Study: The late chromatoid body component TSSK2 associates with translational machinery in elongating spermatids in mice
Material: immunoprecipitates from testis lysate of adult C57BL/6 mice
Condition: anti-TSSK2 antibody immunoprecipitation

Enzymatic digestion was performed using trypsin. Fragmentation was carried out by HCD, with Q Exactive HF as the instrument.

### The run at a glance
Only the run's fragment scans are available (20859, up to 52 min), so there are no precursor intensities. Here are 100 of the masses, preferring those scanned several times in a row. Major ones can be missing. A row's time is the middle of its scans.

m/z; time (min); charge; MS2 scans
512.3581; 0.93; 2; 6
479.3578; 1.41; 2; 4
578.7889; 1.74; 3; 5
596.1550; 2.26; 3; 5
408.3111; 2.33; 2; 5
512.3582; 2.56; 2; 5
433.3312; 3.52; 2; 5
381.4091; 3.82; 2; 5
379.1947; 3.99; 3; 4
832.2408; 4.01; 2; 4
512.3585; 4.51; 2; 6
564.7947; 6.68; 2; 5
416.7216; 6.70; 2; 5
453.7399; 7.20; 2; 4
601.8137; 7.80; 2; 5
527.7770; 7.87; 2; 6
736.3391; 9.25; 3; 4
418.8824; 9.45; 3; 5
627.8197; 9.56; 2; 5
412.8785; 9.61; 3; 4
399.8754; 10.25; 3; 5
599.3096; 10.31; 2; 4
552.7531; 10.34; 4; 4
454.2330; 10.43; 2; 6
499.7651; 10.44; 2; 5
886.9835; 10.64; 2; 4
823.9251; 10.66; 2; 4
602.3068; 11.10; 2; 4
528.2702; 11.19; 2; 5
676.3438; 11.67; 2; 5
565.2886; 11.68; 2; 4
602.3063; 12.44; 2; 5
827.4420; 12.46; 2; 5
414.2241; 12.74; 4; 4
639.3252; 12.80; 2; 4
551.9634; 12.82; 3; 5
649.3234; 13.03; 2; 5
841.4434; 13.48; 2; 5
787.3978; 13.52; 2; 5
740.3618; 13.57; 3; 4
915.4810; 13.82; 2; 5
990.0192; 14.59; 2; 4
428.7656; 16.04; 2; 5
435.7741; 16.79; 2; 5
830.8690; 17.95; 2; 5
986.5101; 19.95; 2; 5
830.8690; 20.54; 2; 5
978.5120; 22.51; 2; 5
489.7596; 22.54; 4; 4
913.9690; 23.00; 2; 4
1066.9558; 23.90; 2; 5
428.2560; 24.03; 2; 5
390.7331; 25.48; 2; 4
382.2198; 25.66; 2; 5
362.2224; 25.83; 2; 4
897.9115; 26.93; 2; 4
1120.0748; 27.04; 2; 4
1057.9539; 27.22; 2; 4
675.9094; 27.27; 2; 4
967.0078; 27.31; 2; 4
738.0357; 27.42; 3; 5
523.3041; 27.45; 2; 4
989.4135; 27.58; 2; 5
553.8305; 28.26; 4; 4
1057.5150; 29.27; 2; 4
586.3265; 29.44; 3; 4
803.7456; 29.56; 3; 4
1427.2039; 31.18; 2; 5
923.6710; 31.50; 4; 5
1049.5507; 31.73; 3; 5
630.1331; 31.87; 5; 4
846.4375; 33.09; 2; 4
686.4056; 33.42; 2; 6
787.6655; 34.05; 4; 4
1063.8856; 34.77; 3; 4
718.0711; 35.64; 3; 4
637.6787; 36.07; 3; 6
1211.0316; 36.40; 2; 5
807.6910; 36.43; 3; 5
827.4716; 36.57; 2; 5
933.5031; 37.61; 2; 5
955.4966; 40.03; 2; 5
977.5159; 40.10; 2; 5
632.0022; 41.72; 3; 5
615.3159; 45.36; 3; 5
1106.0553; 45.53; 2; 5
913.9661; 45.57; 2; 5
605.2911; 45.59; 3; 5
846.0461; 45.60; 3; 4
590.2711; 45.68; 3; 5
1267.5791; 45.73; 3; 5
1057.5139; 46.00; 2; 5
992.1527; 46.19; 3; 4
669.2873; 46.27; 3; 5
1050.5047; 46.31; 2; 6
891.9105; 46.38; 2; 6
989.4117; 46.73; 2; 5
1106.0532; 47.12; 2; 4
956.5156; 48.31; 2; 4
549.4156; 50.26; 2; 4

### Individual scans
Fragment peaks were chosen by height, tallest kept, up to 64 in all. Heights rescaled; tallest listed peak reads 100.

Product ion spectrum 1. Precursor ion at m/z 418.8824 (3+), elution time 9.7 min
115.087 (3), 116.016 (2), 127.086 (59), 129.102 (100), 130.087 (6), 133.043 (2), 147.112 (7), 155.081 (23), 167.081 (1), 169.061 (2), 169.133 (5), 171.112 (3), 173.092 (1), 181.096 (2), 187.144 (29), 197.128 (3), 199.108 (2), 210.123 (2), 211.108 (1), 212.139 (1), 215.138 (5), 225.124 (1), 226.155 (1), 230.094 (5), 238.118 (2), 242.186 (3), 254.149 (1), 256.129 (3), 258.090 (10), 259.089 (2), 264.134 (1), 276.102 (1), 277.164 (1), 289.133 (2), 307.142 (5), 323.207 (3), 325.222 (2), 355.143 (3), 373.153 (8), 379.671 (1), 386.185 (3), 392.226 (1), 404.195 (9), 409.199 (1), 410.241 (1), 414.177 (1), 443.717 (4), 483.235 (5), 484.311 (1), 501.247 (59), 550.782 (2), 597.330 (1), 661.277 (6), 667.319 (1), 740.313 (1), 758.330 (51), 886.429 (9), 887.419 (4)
Plausible peptides:
1. GPTIKPC(cam)PPC(cam)K (prob. 99%)
What each peak is:
127.09  a2
129.10  y1-H2O
130.09  y1-NH3
133.04  immonium C(cam)
147.11  y1
155.08  b2
171.11  internal PT-CO
181.10  internal PT-H2O
187.14  internal TI-CO
197.13  internal TI-H2O
199.11  internal PT
215.14  internal TI
226.16  internal KP
230.09  internal PC(cam)-CO
238.12  b3-H2O
242.19  internal IK
256.13  b3
258.09  internal PC(cam)
289.13  y2-H2O
307.14  y2
355.14  internal PC(cam)P
379.67  y6^2
386.19  y3-H2O
404.20  y3
443.72  y7^2
483.24  y4-H2O
501.25  y4
550.78  y9^2
661.28  y5
758.33  y6
886.43  y7

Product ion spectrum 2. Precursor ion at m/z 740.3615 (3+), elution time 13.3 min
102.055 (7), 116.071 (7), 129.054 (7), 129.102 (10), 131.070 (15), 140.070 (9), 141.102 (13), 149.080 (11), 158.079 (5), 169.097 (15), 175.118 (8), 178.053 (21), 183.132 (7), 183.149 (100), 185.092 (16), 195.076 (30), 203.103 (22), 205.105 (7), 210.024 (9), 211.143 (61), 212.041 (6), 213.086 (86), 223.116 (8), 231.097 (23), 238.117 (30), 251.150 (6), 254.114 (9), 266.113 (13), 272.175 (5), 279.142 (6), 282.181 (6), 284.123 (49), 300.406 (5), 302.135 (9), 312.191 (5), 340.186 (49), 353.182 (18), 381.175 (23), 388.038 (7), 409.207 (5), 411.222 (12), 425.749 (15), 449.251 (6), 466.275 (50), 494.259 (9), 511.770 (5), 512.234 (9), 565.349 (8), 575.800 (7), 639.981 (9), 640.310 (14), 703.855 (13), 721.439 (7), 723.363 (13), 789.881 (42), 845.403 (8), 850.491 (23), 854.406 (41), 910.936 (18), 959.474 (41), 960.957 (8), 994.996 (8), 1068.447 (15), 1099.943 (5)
Plausible peptides:
1. ETAPLEGDQQQGDERVPPPR (prob. 99%)
What each peak is:
102.06  a1
141.10  internal AP-CO
169.10  internal AP
175.12  y1
183.15  internal PL-CO
203.10  a2
211.14  internal PL
213.09  b2-H2O
231.10  b2
272.18  y2
282.18  internal APL
284.12  b3-H2O
302.14  b3
340.19  internal PLE
381.18  b4-H2O
411.22  internal APLE
425.75  y7^2
449.25  y4-NH3
466.28  y4
494.26  b5-H2O
511.77  y9^2
512.23  internal PLEGD
565.35  y5
575.80  y10^2
639.98  y17^3
640.31  y17^3+i
703.86  y12^2
721.44  y6
789.88  y14^2
845.40  y15-H2O^2
850.49  y7
854.41  y15^2
910.94  y16^2
959.47  y17^2
995.00  y18^2

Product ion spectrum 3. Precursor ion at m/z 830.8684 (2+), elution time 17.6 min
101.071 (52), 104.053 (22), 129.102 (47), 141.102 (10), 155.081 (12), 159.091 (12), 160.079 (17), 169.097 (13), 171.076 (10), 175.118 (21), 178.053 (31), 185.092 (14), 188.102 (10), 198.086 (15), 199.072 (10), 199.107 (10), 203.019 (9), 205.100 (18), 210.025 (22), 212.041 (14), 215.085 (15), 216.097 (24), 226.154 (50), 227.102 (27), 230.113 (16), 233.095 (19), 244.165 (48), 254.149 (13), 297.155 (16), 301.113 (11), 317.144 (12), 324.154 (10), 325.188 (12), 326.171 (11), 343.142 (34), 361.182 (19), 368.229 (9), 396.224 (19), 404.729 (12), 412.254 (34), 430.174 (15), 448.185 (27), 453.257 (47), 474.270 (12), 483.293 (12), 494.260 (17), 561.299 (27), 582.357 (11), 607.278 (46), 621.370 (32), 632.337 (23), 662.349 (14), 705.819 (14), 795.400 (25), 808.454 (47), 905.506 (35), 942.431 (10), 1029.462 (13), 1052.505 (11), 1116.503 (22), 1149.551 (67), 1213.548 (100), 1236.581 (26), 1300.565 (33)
Plausible peptides:
1. MTQSPSSM(ox)YASLGER (prob. 99%)
What each peak is:
101.07  immonium Q
104.05  immonium M
175.12  y1
205.10  a2
215.09  b2-H2O
233.10  b2
317.14  internal TQS
343.14  b3-H2O
361.18  y3
430.17  b4-H2O
448.19  b4
474.27  y4
561.30  y5
607.28  y11^2
632.34  y6
705.82  y13-H2O^2
795.40  y7
942.43  y8
1029.46  y9
1052.51  y10-CH4SO
1116.50  y10
1149.55  y11-CH4SO
1213.55  y11
1236.58  y12-CH4SO
1300.57  b12

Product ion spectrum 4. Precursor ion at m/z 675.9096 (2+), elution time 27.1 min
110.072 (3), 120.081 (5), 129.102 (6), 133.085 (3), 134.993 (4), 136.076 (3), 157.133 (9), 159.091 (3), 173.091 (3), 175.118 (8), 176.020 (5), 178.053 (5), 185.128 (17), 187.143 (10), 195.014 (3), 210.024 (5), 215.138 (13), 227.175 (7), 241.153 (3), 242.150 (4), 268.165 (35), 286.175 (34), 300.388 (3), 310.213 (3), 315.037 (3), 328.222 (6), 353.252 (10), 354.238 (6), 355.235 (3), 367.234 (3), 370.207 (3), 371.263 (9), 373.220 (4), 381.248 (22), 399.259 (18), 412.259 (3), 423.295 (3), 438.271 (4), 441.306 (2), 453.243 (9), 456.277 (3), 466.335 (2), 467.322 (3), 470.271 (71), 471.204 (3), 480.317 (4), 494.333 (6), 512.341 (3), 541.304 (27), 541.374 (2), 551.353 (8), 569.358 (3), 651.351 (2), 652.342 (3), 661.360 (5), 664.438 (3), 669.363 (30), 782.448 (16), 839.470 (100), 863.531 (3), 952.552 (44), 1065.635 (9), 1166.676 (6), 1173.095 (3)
Plausible peptides:
1. LATLLGLQAPPTR (prob. 99%)
What each peak is:
157.13  a2
173.09  internal AT
175.12  y1
185.13  b2
187.14  internal TL-CO
215.14  internal TL
227.18  internal LL
242.15  internal LQ
268.17  b3-H2O
286.18  b3
310.21  internal TLL-H2O
328.22  internal TLL
370.21  internal GLQA
371.26  a4
373.22  y3
381.25  b4-H2O
399.26  b4
453.24  y4-NH3
470.27  y4
494.33  b5-H2O
512.34  b5
541.30  y5
551.35  b6-H2O
569.36  b6
651.35  y6-H2O
652.34  y6-NH3
664.44  b7-H2O
669.36  y6
782.45  y7
839.47  y8
863.53  b9-H2O
952.55  y9
1065.64  y10
1166.68  y11

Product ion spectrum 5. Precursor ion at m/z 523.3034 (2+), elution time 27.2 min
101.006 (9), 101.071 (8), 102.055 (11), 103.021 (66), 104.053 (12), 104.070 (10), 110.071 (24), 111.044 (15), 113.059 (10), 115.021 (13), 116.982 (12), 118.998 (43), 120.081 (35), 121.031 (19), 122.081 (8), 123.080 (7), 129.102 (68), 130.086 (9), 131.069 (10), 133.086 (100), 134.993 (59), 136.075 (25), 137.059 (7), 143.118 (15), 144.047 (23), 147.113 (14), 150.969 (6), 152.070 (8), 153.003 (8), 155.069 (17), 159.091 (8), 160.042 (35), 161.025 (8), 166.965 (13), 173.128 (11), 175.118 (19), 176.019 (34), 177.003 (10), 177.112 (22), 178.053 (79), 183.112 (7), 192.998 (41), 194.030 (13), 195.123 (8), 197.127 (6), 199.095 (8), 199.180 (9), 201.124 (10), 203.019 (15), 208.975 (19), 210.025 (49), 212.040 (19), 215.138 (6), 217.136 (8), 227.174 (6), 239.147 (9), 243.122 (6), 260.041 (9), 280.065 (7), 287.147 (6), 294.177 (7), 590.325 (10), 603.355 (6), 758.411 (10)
Plausible peptides:
1. LSEILAFPR (prob. 45%)
What each peak is:
102.06  immonium E
120.08  immonium F
173.13  a2
175.12  y1
183.11  b2-H2O
201.12  b2
603.36  y5

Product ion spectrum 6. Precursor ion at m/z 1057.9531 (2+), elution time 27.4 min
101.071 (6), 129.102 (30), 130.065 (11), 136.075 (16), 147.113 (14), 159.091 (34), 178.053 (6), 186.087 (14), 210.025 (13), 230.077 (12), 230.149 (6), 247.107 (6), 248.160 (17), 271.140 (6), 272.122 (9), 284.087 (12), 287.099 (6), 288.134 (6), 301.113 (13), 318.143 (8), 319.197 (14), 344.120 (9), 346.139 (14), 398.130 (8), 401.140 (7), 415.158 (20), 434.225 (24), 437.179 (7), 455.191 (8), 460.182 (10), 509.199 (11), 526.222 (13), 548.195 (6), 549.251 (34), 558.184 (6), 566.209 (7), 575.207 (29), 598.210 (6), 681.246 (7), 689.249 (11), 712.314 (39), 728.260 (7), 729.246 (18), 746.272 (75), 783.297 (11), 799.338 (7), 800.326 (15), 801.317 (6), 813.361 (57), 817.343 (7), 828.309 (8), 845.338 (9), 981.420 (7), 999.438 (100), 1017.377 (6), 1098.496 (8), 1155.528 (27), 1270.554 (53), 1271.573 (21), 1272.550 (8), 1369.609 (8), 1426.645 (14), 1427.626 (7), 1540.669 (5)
Plausible peptides:
1. (pyro)-QYANDNGVDGVWTYDDATK (prob. 99%)
What each peak is:
101.07  immonium Q
129.10  y1-H2O
136.08  immonium Y
147.11  y1
159.09  immonium W
186.09  internal AN
230.08  internal ND
230.15  y2-H2O
247.11  a2
248.16  y2
271.14  internal NGV
272.12  internal GVD
287.10  internal DNG
288.13  internal WT
301.11  internal AND
318.14  a3
319.20  y3
344.12  internal NDN
346.14  b3
401.14  internal NDNG
415.16  internal ANDN
434.23  y4
460.18  b4
549.25  y5
558.18  b5-NH3
575.21  b5
689.25  b6
712.31  y6
728.26  b7-H2O
729.25  b7-NH3
746.27  b7
813.36  y7
817.34  a8
828.31  b8-NH3
845.34  b8
981.42  y8-H2O
999.44  y8
1017.38  b10
1098.50  y9
1155.53  y10
1270.55  y11
1369.61  y12
1426.65  y13

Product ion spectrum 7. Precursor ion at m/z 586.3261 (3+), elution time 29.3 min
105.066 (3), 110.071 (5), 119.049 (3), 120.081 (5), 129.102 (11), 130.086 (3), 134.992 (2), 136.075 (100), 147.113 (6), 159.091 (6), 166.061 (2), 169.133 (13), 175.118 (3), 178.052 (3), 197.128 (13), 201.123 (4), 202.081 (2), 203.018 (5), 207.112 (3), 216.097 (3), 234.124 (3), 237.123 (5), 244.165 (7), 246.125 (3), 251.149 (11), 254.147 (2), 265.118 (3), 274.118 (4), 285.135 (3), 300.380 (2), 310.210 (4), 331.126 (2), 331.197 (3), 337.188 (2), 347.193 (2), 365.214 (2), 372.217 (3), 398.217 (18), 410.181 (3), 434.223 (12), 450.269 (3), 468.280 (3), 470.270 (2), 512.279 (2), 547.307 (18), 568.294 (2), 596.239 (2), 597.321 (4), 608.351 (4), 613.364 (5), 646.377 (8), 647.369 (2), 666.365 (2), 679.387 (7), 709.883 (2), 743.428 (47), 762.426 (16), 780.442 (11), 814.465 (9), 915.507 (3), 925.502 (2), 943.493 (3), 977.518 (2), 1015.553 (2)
Plausible peptides:
1. IHFPLATYAPVISAEK (prob. 99%)
What each peak is:
110.07  immonium H
120.08  immonium F
129.10  y1-H2O
130.09  y1-NH3
136.08  immonium Y
147.11  y1
169.13  internal PV-CO
197.13  internal PV
201.12  internal IS
237.12  internal TY-CO
251.15  b2
265.12  internal TY
285.14  internal HF
310.21  internal PVI
331.20  b6-H2O^2
347.19  y3
372.22  y7^2
398.22  b3
434.22  y4
468.28  internal PVISA
547.31  y5
597.32  internal PVISAE
608.35  b5
646.38  y6
679.39  b6
743.43  y7
762.43  b7-H2O
780.44  b7
814.47  y8
915.51  a8
925.50  b8-H2O
943.49  b8
977.52  y9

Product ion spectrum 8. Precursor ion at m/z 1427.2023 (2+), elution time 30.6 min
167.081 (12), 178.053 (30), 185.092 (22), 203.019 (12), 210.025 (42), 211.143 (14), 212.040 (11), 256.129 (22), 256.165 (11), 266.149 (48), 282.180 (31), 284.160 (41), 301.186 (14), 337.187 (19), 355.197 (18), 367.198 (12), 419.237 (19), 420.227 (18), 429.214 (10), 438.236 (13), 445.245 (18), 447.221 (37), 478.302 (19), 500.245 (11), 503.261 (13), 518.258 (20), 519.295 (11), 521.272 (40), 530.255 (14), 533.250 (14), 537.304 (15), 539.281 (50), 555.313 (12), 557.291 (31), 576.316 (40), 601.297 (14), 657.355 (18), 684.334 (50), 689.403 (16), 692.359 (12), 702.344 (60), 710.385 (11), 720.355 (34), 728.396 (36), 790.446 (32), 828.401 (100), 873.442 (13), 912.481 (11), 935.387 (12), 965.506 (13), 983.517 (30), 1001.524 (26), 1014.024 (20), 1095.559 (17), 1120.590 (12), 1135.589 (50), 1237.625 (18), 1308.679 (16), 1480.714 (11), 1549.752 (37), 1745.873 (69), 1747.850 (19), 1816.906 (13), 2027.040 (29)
Plausible peptides:
1. TTAPSVYPLVPGC(cam)SDTSGSSVTLGC(cam)LVK (prob. 90%)
What each peak is:
185.09  b2-H2O
256.13  b3-H2O
266.15  internal PSV-H2O
284.16  internal PSV
355.20  internal APSV
447.22  internal PSVY
519.30  y4
539.28  b6-H2O
557.29  b6
576.32  y5
657.36  internal PSVYPL
689.40  y6
692.36  a7
702.34  b7-H2O
720.36  b7
790.45  y7
912.48  b9-H2O
1120.59  y11
1308.68  y13

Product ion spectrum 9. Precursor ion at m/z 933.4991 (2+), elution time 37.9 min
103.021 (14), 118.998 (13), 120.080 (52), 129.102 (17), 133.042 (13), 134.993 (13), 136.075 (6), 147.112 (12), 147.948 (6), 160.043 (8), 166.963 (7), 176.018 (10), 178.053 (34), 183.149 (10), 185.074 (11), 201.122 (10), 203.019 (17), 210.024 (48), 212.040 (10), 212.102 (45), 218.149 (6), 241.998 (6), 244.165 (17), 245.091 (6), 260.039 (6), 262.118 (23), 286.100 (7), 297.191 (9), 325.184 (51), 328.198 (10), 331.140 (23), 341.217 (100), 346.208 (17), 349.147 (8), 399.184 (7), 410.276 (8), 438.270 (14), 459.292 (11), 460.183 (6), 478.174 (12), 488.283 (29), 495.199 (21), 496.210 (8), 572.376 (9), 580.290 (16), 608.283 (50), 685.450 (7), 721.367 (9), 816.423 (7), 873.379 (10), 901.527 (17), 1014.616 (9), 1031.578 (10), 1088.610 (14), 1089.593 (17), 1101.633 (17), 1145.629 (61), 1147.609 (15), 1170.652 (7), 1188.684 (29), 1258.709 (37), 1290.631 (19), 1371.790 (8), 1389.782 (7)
Plausible peptides:
1. FNSESLSSLTDILIQAK (prob. 99%)
What each peak is:
120.08  immonium F
129.10  y1-H2O
147.11  y1
201.12  y2-NH3
218.15  y2
245.09  b2-NH3
262.12  b2
328.20  y3-H2O
331.14  b3-H2O
346.21  y3
349.15  b3
459.29  y4
460.18  b4-H2O
572.38  y5
685.45  y6
901.53  y8
1014.62  y9
1101.63  y10
1170.65  y11-H2O
1188.68  y11
1371.79  y13-NH3

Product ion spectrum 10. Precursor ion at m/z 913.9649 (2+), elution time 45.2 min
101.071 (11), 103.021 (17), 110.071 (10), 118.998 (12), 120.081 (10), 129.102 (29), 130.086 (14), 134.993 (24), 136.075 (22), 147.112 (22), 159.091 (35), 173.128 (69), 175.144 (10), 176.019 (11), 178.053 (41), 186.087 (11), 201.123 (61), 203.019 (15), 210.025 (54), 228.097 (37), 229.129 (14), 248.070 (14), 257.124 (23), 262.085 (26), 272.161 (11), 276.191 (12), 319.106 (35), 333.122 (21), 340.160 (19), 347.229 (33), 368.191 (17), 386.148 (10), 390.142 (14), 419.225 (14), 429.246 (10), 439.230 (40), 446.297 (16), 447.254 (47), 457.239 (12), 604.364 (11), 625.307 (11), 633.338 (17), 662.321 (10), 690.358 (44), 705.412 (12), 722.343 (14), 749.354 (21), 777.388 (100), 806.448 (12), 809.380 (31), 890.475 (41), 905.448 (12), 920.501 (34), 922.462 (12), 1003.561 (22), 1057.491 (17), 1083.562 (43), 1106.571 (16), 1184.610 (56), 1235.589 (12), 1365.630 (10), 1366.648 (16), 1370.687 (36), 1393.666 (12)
Plausible peptides:
1. TVAGGAWTYNTTSAVTVK (prob. 99%)
What each peak is:
129.10  y1-H2O
130.09  y1-NH3
136.08  immonium Y
147.11  y1
159.09  immonium W
173.13  a2
186.09  internal AGG
201.12  b2
257.12  internal AGGA
272.16  b3
347.23  y3
368.19  b5-H2O
429.25  a6
439.23  b6-H2O
446.30  y4
457.24  b6
604.36  y6
625.31  b7-H2O
705.41  y7
905.45  parent-NH3^2
920.50  y9
1083.56  y10
1184.61  y11
1370.69  y12

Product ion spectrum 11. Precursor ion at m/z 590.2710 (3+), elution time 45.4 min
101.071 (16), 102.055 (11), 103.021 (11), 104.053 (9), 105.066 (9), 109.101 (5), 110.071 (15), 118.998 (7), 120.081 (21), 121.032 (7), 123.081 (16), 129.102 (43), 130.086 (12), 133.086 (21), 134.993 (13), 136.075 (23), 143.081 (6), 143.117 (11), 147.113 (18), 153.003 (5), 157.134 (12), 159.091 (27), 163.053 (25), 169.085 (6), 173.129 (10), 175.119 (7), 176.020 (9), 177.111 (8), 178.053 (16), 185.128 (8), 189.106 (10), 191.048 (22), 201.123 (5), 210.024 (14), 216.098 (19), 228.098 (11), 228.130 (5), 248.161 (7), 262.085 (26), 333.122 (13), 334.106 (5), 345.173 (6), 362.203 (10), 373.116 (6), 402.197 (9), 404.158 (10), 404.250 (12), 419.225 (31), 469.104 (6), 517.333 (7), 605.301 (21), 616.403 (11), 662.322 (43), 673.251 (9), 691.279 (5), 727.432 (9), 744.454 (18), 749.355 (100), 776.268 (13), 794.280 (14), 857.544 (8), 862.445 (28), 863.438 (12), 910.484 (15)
Plausible peptides:
1. SCAAAGTECLISGWGNTK (prob. 99%)
What each peak is:
102.06  immonium E
129.10  y1-H2O
130.09  y1-NH3
143.08  internal AA
147.11  y1
159.09  immonium W
163.05  a2
173.13  internal IS-CO
191.05  b2
201.12  internal IS
216.10  internal NT
248.16  y2
262.09  b3
333.12  b4
334.11  internal TEC
345.17  y3-NH3
362.20  y3
402.20  y4-NH3
404.16  b5
419.23  y4
605.30  y5
662.32  y6
673.25  b8-H2O
691.28  b8
749.36  y7
776.27  b9-H2O
794.28  b9
862.45  y8

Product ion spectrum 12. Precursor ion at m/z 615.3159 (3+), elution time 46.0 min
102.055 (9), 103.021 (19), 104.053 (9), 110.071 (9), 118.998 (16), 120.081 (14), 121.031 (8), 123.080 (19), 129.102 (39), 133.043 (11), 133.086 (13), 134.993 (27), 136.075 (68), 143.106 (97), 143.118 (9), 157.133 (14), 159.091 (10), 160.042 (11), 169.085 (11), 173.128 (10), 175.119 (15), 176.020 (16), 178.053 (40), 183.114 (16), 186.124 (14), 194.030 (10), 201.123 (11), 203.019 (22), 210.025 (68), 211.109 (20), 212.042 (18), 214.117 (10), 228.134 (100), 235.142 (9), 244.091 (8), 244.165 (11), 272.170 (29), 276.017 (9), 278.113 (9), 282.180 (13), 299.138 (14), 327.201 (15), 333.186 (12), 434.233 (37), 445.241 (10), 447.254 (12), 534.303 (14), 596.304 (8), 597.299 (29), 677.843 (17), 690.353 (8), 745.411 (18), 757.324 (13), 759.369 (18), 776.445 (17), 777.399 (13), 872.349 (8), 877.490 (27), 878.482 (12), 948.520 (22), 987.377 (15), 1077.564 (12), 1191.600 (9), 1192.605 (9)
Plausible peptides:
1. INVYYNEATGGKYVPR (prob. 99%)
What each peak is:
102.06  immonium E
136.08  immonium Y
175.12  y1
186.12  y3^2
211.11  b2-NH3
228.13  b2
272.17  y2
327.20  b3
534.30  y4
596.30  y11^2
677.84  y12^2
759.37  y13^2
776.45  y7
877.49  y8
948.52  y9
1077.56  y10
1191.60  y11
1192.61  y11+i

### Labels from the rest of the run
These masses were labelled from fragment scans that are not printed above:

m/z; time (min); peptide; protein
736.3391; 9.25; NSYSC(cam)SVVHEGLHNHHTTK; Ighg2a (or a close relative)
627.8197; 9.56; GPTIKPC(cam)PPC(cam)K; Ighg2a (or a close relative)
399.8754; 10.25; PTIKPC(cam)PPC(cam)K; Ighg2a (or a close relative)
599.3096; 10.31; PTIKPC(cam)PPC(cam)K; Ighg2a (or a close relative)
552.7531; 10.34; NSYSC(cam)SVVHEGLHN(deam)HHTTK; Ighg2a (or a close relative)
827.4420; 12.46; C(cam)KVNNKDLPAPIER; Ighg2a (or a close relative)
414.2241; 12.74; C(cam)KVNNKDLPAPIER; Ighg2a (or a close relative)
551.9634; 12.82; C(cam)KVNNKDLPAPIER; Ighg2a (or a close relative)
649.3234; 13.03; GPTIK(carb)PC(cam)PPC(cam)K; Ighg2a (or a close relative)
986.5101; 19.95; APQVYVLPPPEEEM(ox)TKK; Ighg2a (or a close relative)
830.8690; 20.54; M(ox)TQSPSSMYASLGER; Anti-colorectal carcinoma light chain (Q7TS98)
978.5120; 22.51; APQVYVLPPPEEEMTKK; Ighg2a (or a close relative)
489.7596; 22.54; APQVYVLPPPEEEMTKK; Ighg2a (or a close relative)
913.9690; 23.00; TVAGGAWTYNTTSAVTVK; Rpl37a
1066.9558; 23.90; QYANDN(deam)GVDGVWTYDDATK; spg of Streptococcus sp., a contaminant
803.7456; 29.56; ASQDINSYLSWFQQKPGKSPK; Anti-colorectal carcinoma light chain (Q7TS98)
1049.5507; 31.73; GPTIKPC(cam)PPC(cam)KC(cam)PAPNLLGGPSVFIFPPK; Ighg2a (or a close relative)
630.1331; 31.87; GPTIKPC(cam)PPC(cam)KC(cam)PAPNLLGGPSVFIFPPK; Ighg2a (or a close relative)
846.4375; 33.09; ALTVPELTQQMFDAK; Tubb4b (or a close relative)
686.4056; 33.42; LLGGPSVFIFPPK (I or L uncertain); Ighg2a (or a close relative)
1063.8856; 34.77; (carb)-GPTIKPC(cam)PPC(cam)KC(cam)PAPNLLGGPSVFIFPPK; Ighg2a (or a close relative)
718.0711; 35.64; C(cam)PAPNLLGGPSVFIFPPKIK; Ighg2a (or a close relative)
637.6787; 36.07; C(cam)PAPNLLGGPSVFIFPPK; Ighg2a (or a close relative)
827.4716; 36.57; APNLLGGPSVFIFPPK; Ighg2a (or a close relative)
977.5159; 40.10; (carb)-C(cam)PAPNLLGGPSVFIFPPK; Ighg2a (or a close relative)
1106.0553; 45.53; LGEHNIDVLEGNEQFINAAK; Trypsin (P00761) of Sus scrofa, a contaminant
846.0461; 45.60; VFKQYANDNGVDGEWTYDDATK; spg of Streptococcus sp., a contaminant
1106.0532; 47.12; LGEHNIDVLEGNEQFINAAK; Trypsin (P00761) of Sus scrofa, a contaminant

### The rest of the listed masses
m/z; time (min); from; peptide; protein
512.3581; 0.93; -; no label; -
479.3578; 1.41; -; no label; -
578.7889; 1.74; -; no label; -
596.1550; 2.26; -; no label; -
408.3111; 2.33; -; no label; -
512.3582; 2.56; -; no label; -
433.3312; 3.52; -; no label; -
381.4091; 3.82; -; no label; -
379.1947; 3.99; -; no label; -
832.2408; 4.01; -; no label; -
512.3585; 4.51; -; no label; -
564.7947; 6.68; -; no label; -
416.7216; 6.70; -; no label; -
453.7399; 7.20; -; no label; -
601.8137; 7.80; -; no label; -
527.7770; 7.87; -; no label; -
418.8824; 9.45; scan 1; GPTIKPC(cam)PPC(cam)K; Ighg2a (or a close relative)
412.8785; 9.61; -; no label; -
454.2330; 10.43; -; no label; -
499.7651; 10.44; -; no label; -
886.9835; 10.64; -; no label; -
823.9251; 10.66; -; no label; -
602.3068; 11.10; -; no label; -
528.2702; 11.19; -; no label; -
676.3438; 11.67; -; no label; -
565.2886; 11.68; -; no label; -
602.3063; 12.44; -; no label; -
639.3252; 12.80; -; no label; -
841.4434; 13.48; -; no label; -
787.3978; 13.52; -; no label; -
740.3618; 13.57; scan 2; ETAPLEGDQQQGDERVPPPR; Ybx2
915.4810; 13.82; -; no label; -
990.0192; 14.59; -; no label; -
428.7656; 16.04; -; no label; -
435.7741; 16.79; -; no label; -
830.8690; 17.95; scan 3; MTQSPSSM(ox)YASLGER; Anti-colorectal carcinoma light chain (Q7TS98)
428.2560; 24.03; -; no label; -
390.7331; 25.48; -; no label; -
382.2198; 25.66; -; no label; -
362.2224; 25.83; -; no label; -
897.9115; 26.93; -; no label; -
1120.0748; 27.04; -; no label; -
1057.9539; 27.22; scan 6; (pyro)-QYANDNGVDGVWTYDDATK; spg of Streptococcus sp., a contaminant
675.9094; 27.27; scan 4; LATLLGLQAPPTR; Eif3a
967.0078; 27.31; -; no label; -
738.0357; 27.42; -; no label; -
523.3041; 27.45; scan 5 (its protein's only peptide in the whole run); LSEILAFPR (only a guess); Bltp1, if the peptide is right (rests on one peptide)
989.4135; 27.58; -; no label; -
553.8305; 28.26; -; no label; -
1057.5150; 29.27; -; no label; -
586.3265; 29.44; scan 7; IHFPLATYAPVISAEK; Tuba1a (or a close relative)
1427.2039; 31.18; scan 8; TTAPSVYPLVPGC(cam)SDTSGSSVTLGC(cam)LVK; Ig gamma-3 chain C region (P03987)
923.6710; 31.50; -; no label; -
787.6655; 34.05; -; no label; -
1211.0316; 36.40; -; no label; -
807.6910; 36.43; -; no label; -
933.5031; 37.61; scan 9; FNSESLSSLTDILIQAK; Cyp17a1
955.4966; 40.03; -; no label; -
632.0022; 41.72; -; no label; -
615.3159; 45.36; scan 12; INVYYNEATGGKYVPR; Tubb4b
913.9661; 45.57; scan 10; TVAGGAWTYNTTSAVTVK; Rpl37a
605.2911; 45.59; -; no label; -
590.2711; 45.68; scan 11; SCAAAGTECLISGWGNTK; Trypsin (P00761) of Sus scrofa, a contaminant
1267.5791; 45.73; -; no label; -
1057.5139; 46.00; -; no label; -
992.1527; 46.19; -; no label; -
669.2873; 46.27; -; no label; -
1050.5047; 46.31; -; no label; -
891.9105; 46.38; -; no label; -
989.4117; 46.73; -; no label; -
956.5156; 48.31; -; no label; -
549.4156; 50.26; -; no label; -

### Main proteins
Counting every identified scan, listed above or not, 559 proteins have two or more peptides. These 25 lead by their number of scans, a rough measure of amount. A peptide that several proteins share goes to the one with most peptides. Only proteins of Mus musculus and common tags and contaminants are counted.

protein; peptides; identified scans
Immunoglobulin heavy constant gamma 2A (Ighg2a, P01865) (or a close relative); 39; 525
Anti-colorectal carcinoma light chain (Q7TS98); 32; 367
Trypsin (P00761, Sus scrofa), a common contaminant; 14; 294
Eukaryotic translation initiation factor 3 subunit A (Eif3a, P23116); 102; 205
Immunoglobulin G-binding protein G (spg, P06654, Streptococcus sp.), a common contaminant; 27; 171
Polyadenylate-binding protein 1 (Pabpc1, P29341); 67; 124
Splicing factor, proline- and glutamine-rich (Sfpq, Q8VIJ6); 58; 121
Tubulin alpha-1A chain (Tuba1a, P68369) (or a close relative); 27; 120
Tubulin beta-4B chain (Tubb4b, P68372); 31; 112
Immunoglobulin heavy variable V15-2 (Ighv15-2, A0A0A6YX72); 18; 107
Testis-specific serine kinase substrate (Tsks, O54887); 55; 105
Y-box-binding protein 2 (Ybx2, Q9Z2C8); 29; 100
Eukaryotic translation initiation factor 3 subunit C (Eif3c, Q8R1B4); 53; 96
Eukaryotic translation initiation factor 3 subunit B (Eif3b, Q8JZQ9); 40; 81
Cytoplasmic dynein 1 heavy chain 1 (Dync1h1, Q9JHU4); 63; 73
Eukaryotic translation initiation factor 3 subunit D (Eif3d, O70194); 26; 73
Paraspeckle component 1 (Pspc1, Q8R326); 42; 71
Eukaryotic translation initiation factor 4 gamma 1 (Eif4g1, Q6NZJ6); 43; 68
Testis-specific serine/threonine-protein kinase 2 (Tssk2, O54863); 33; 63
Triokinase/FMN cyclase (Tkfc, Q8VC30); 29; 63
Heat shock-related 70 kDa protein 2 (Hspa2, P17156); 32; 62
85/88 kDa calcium-independent phospholipase A2 (Pla2g6, P97819); 29; 61
L-lactate dehydrogenase C chain (Ldhc, P00342); 25; 54
Keratin, type II cytoskeletal 1 (KRT1, P04264, Homo sapiens), a common contaminant; 30; 50
Eukaryotic translation initiation factor 3 subunit L (Eif3l, Q8QZY1); 26; 48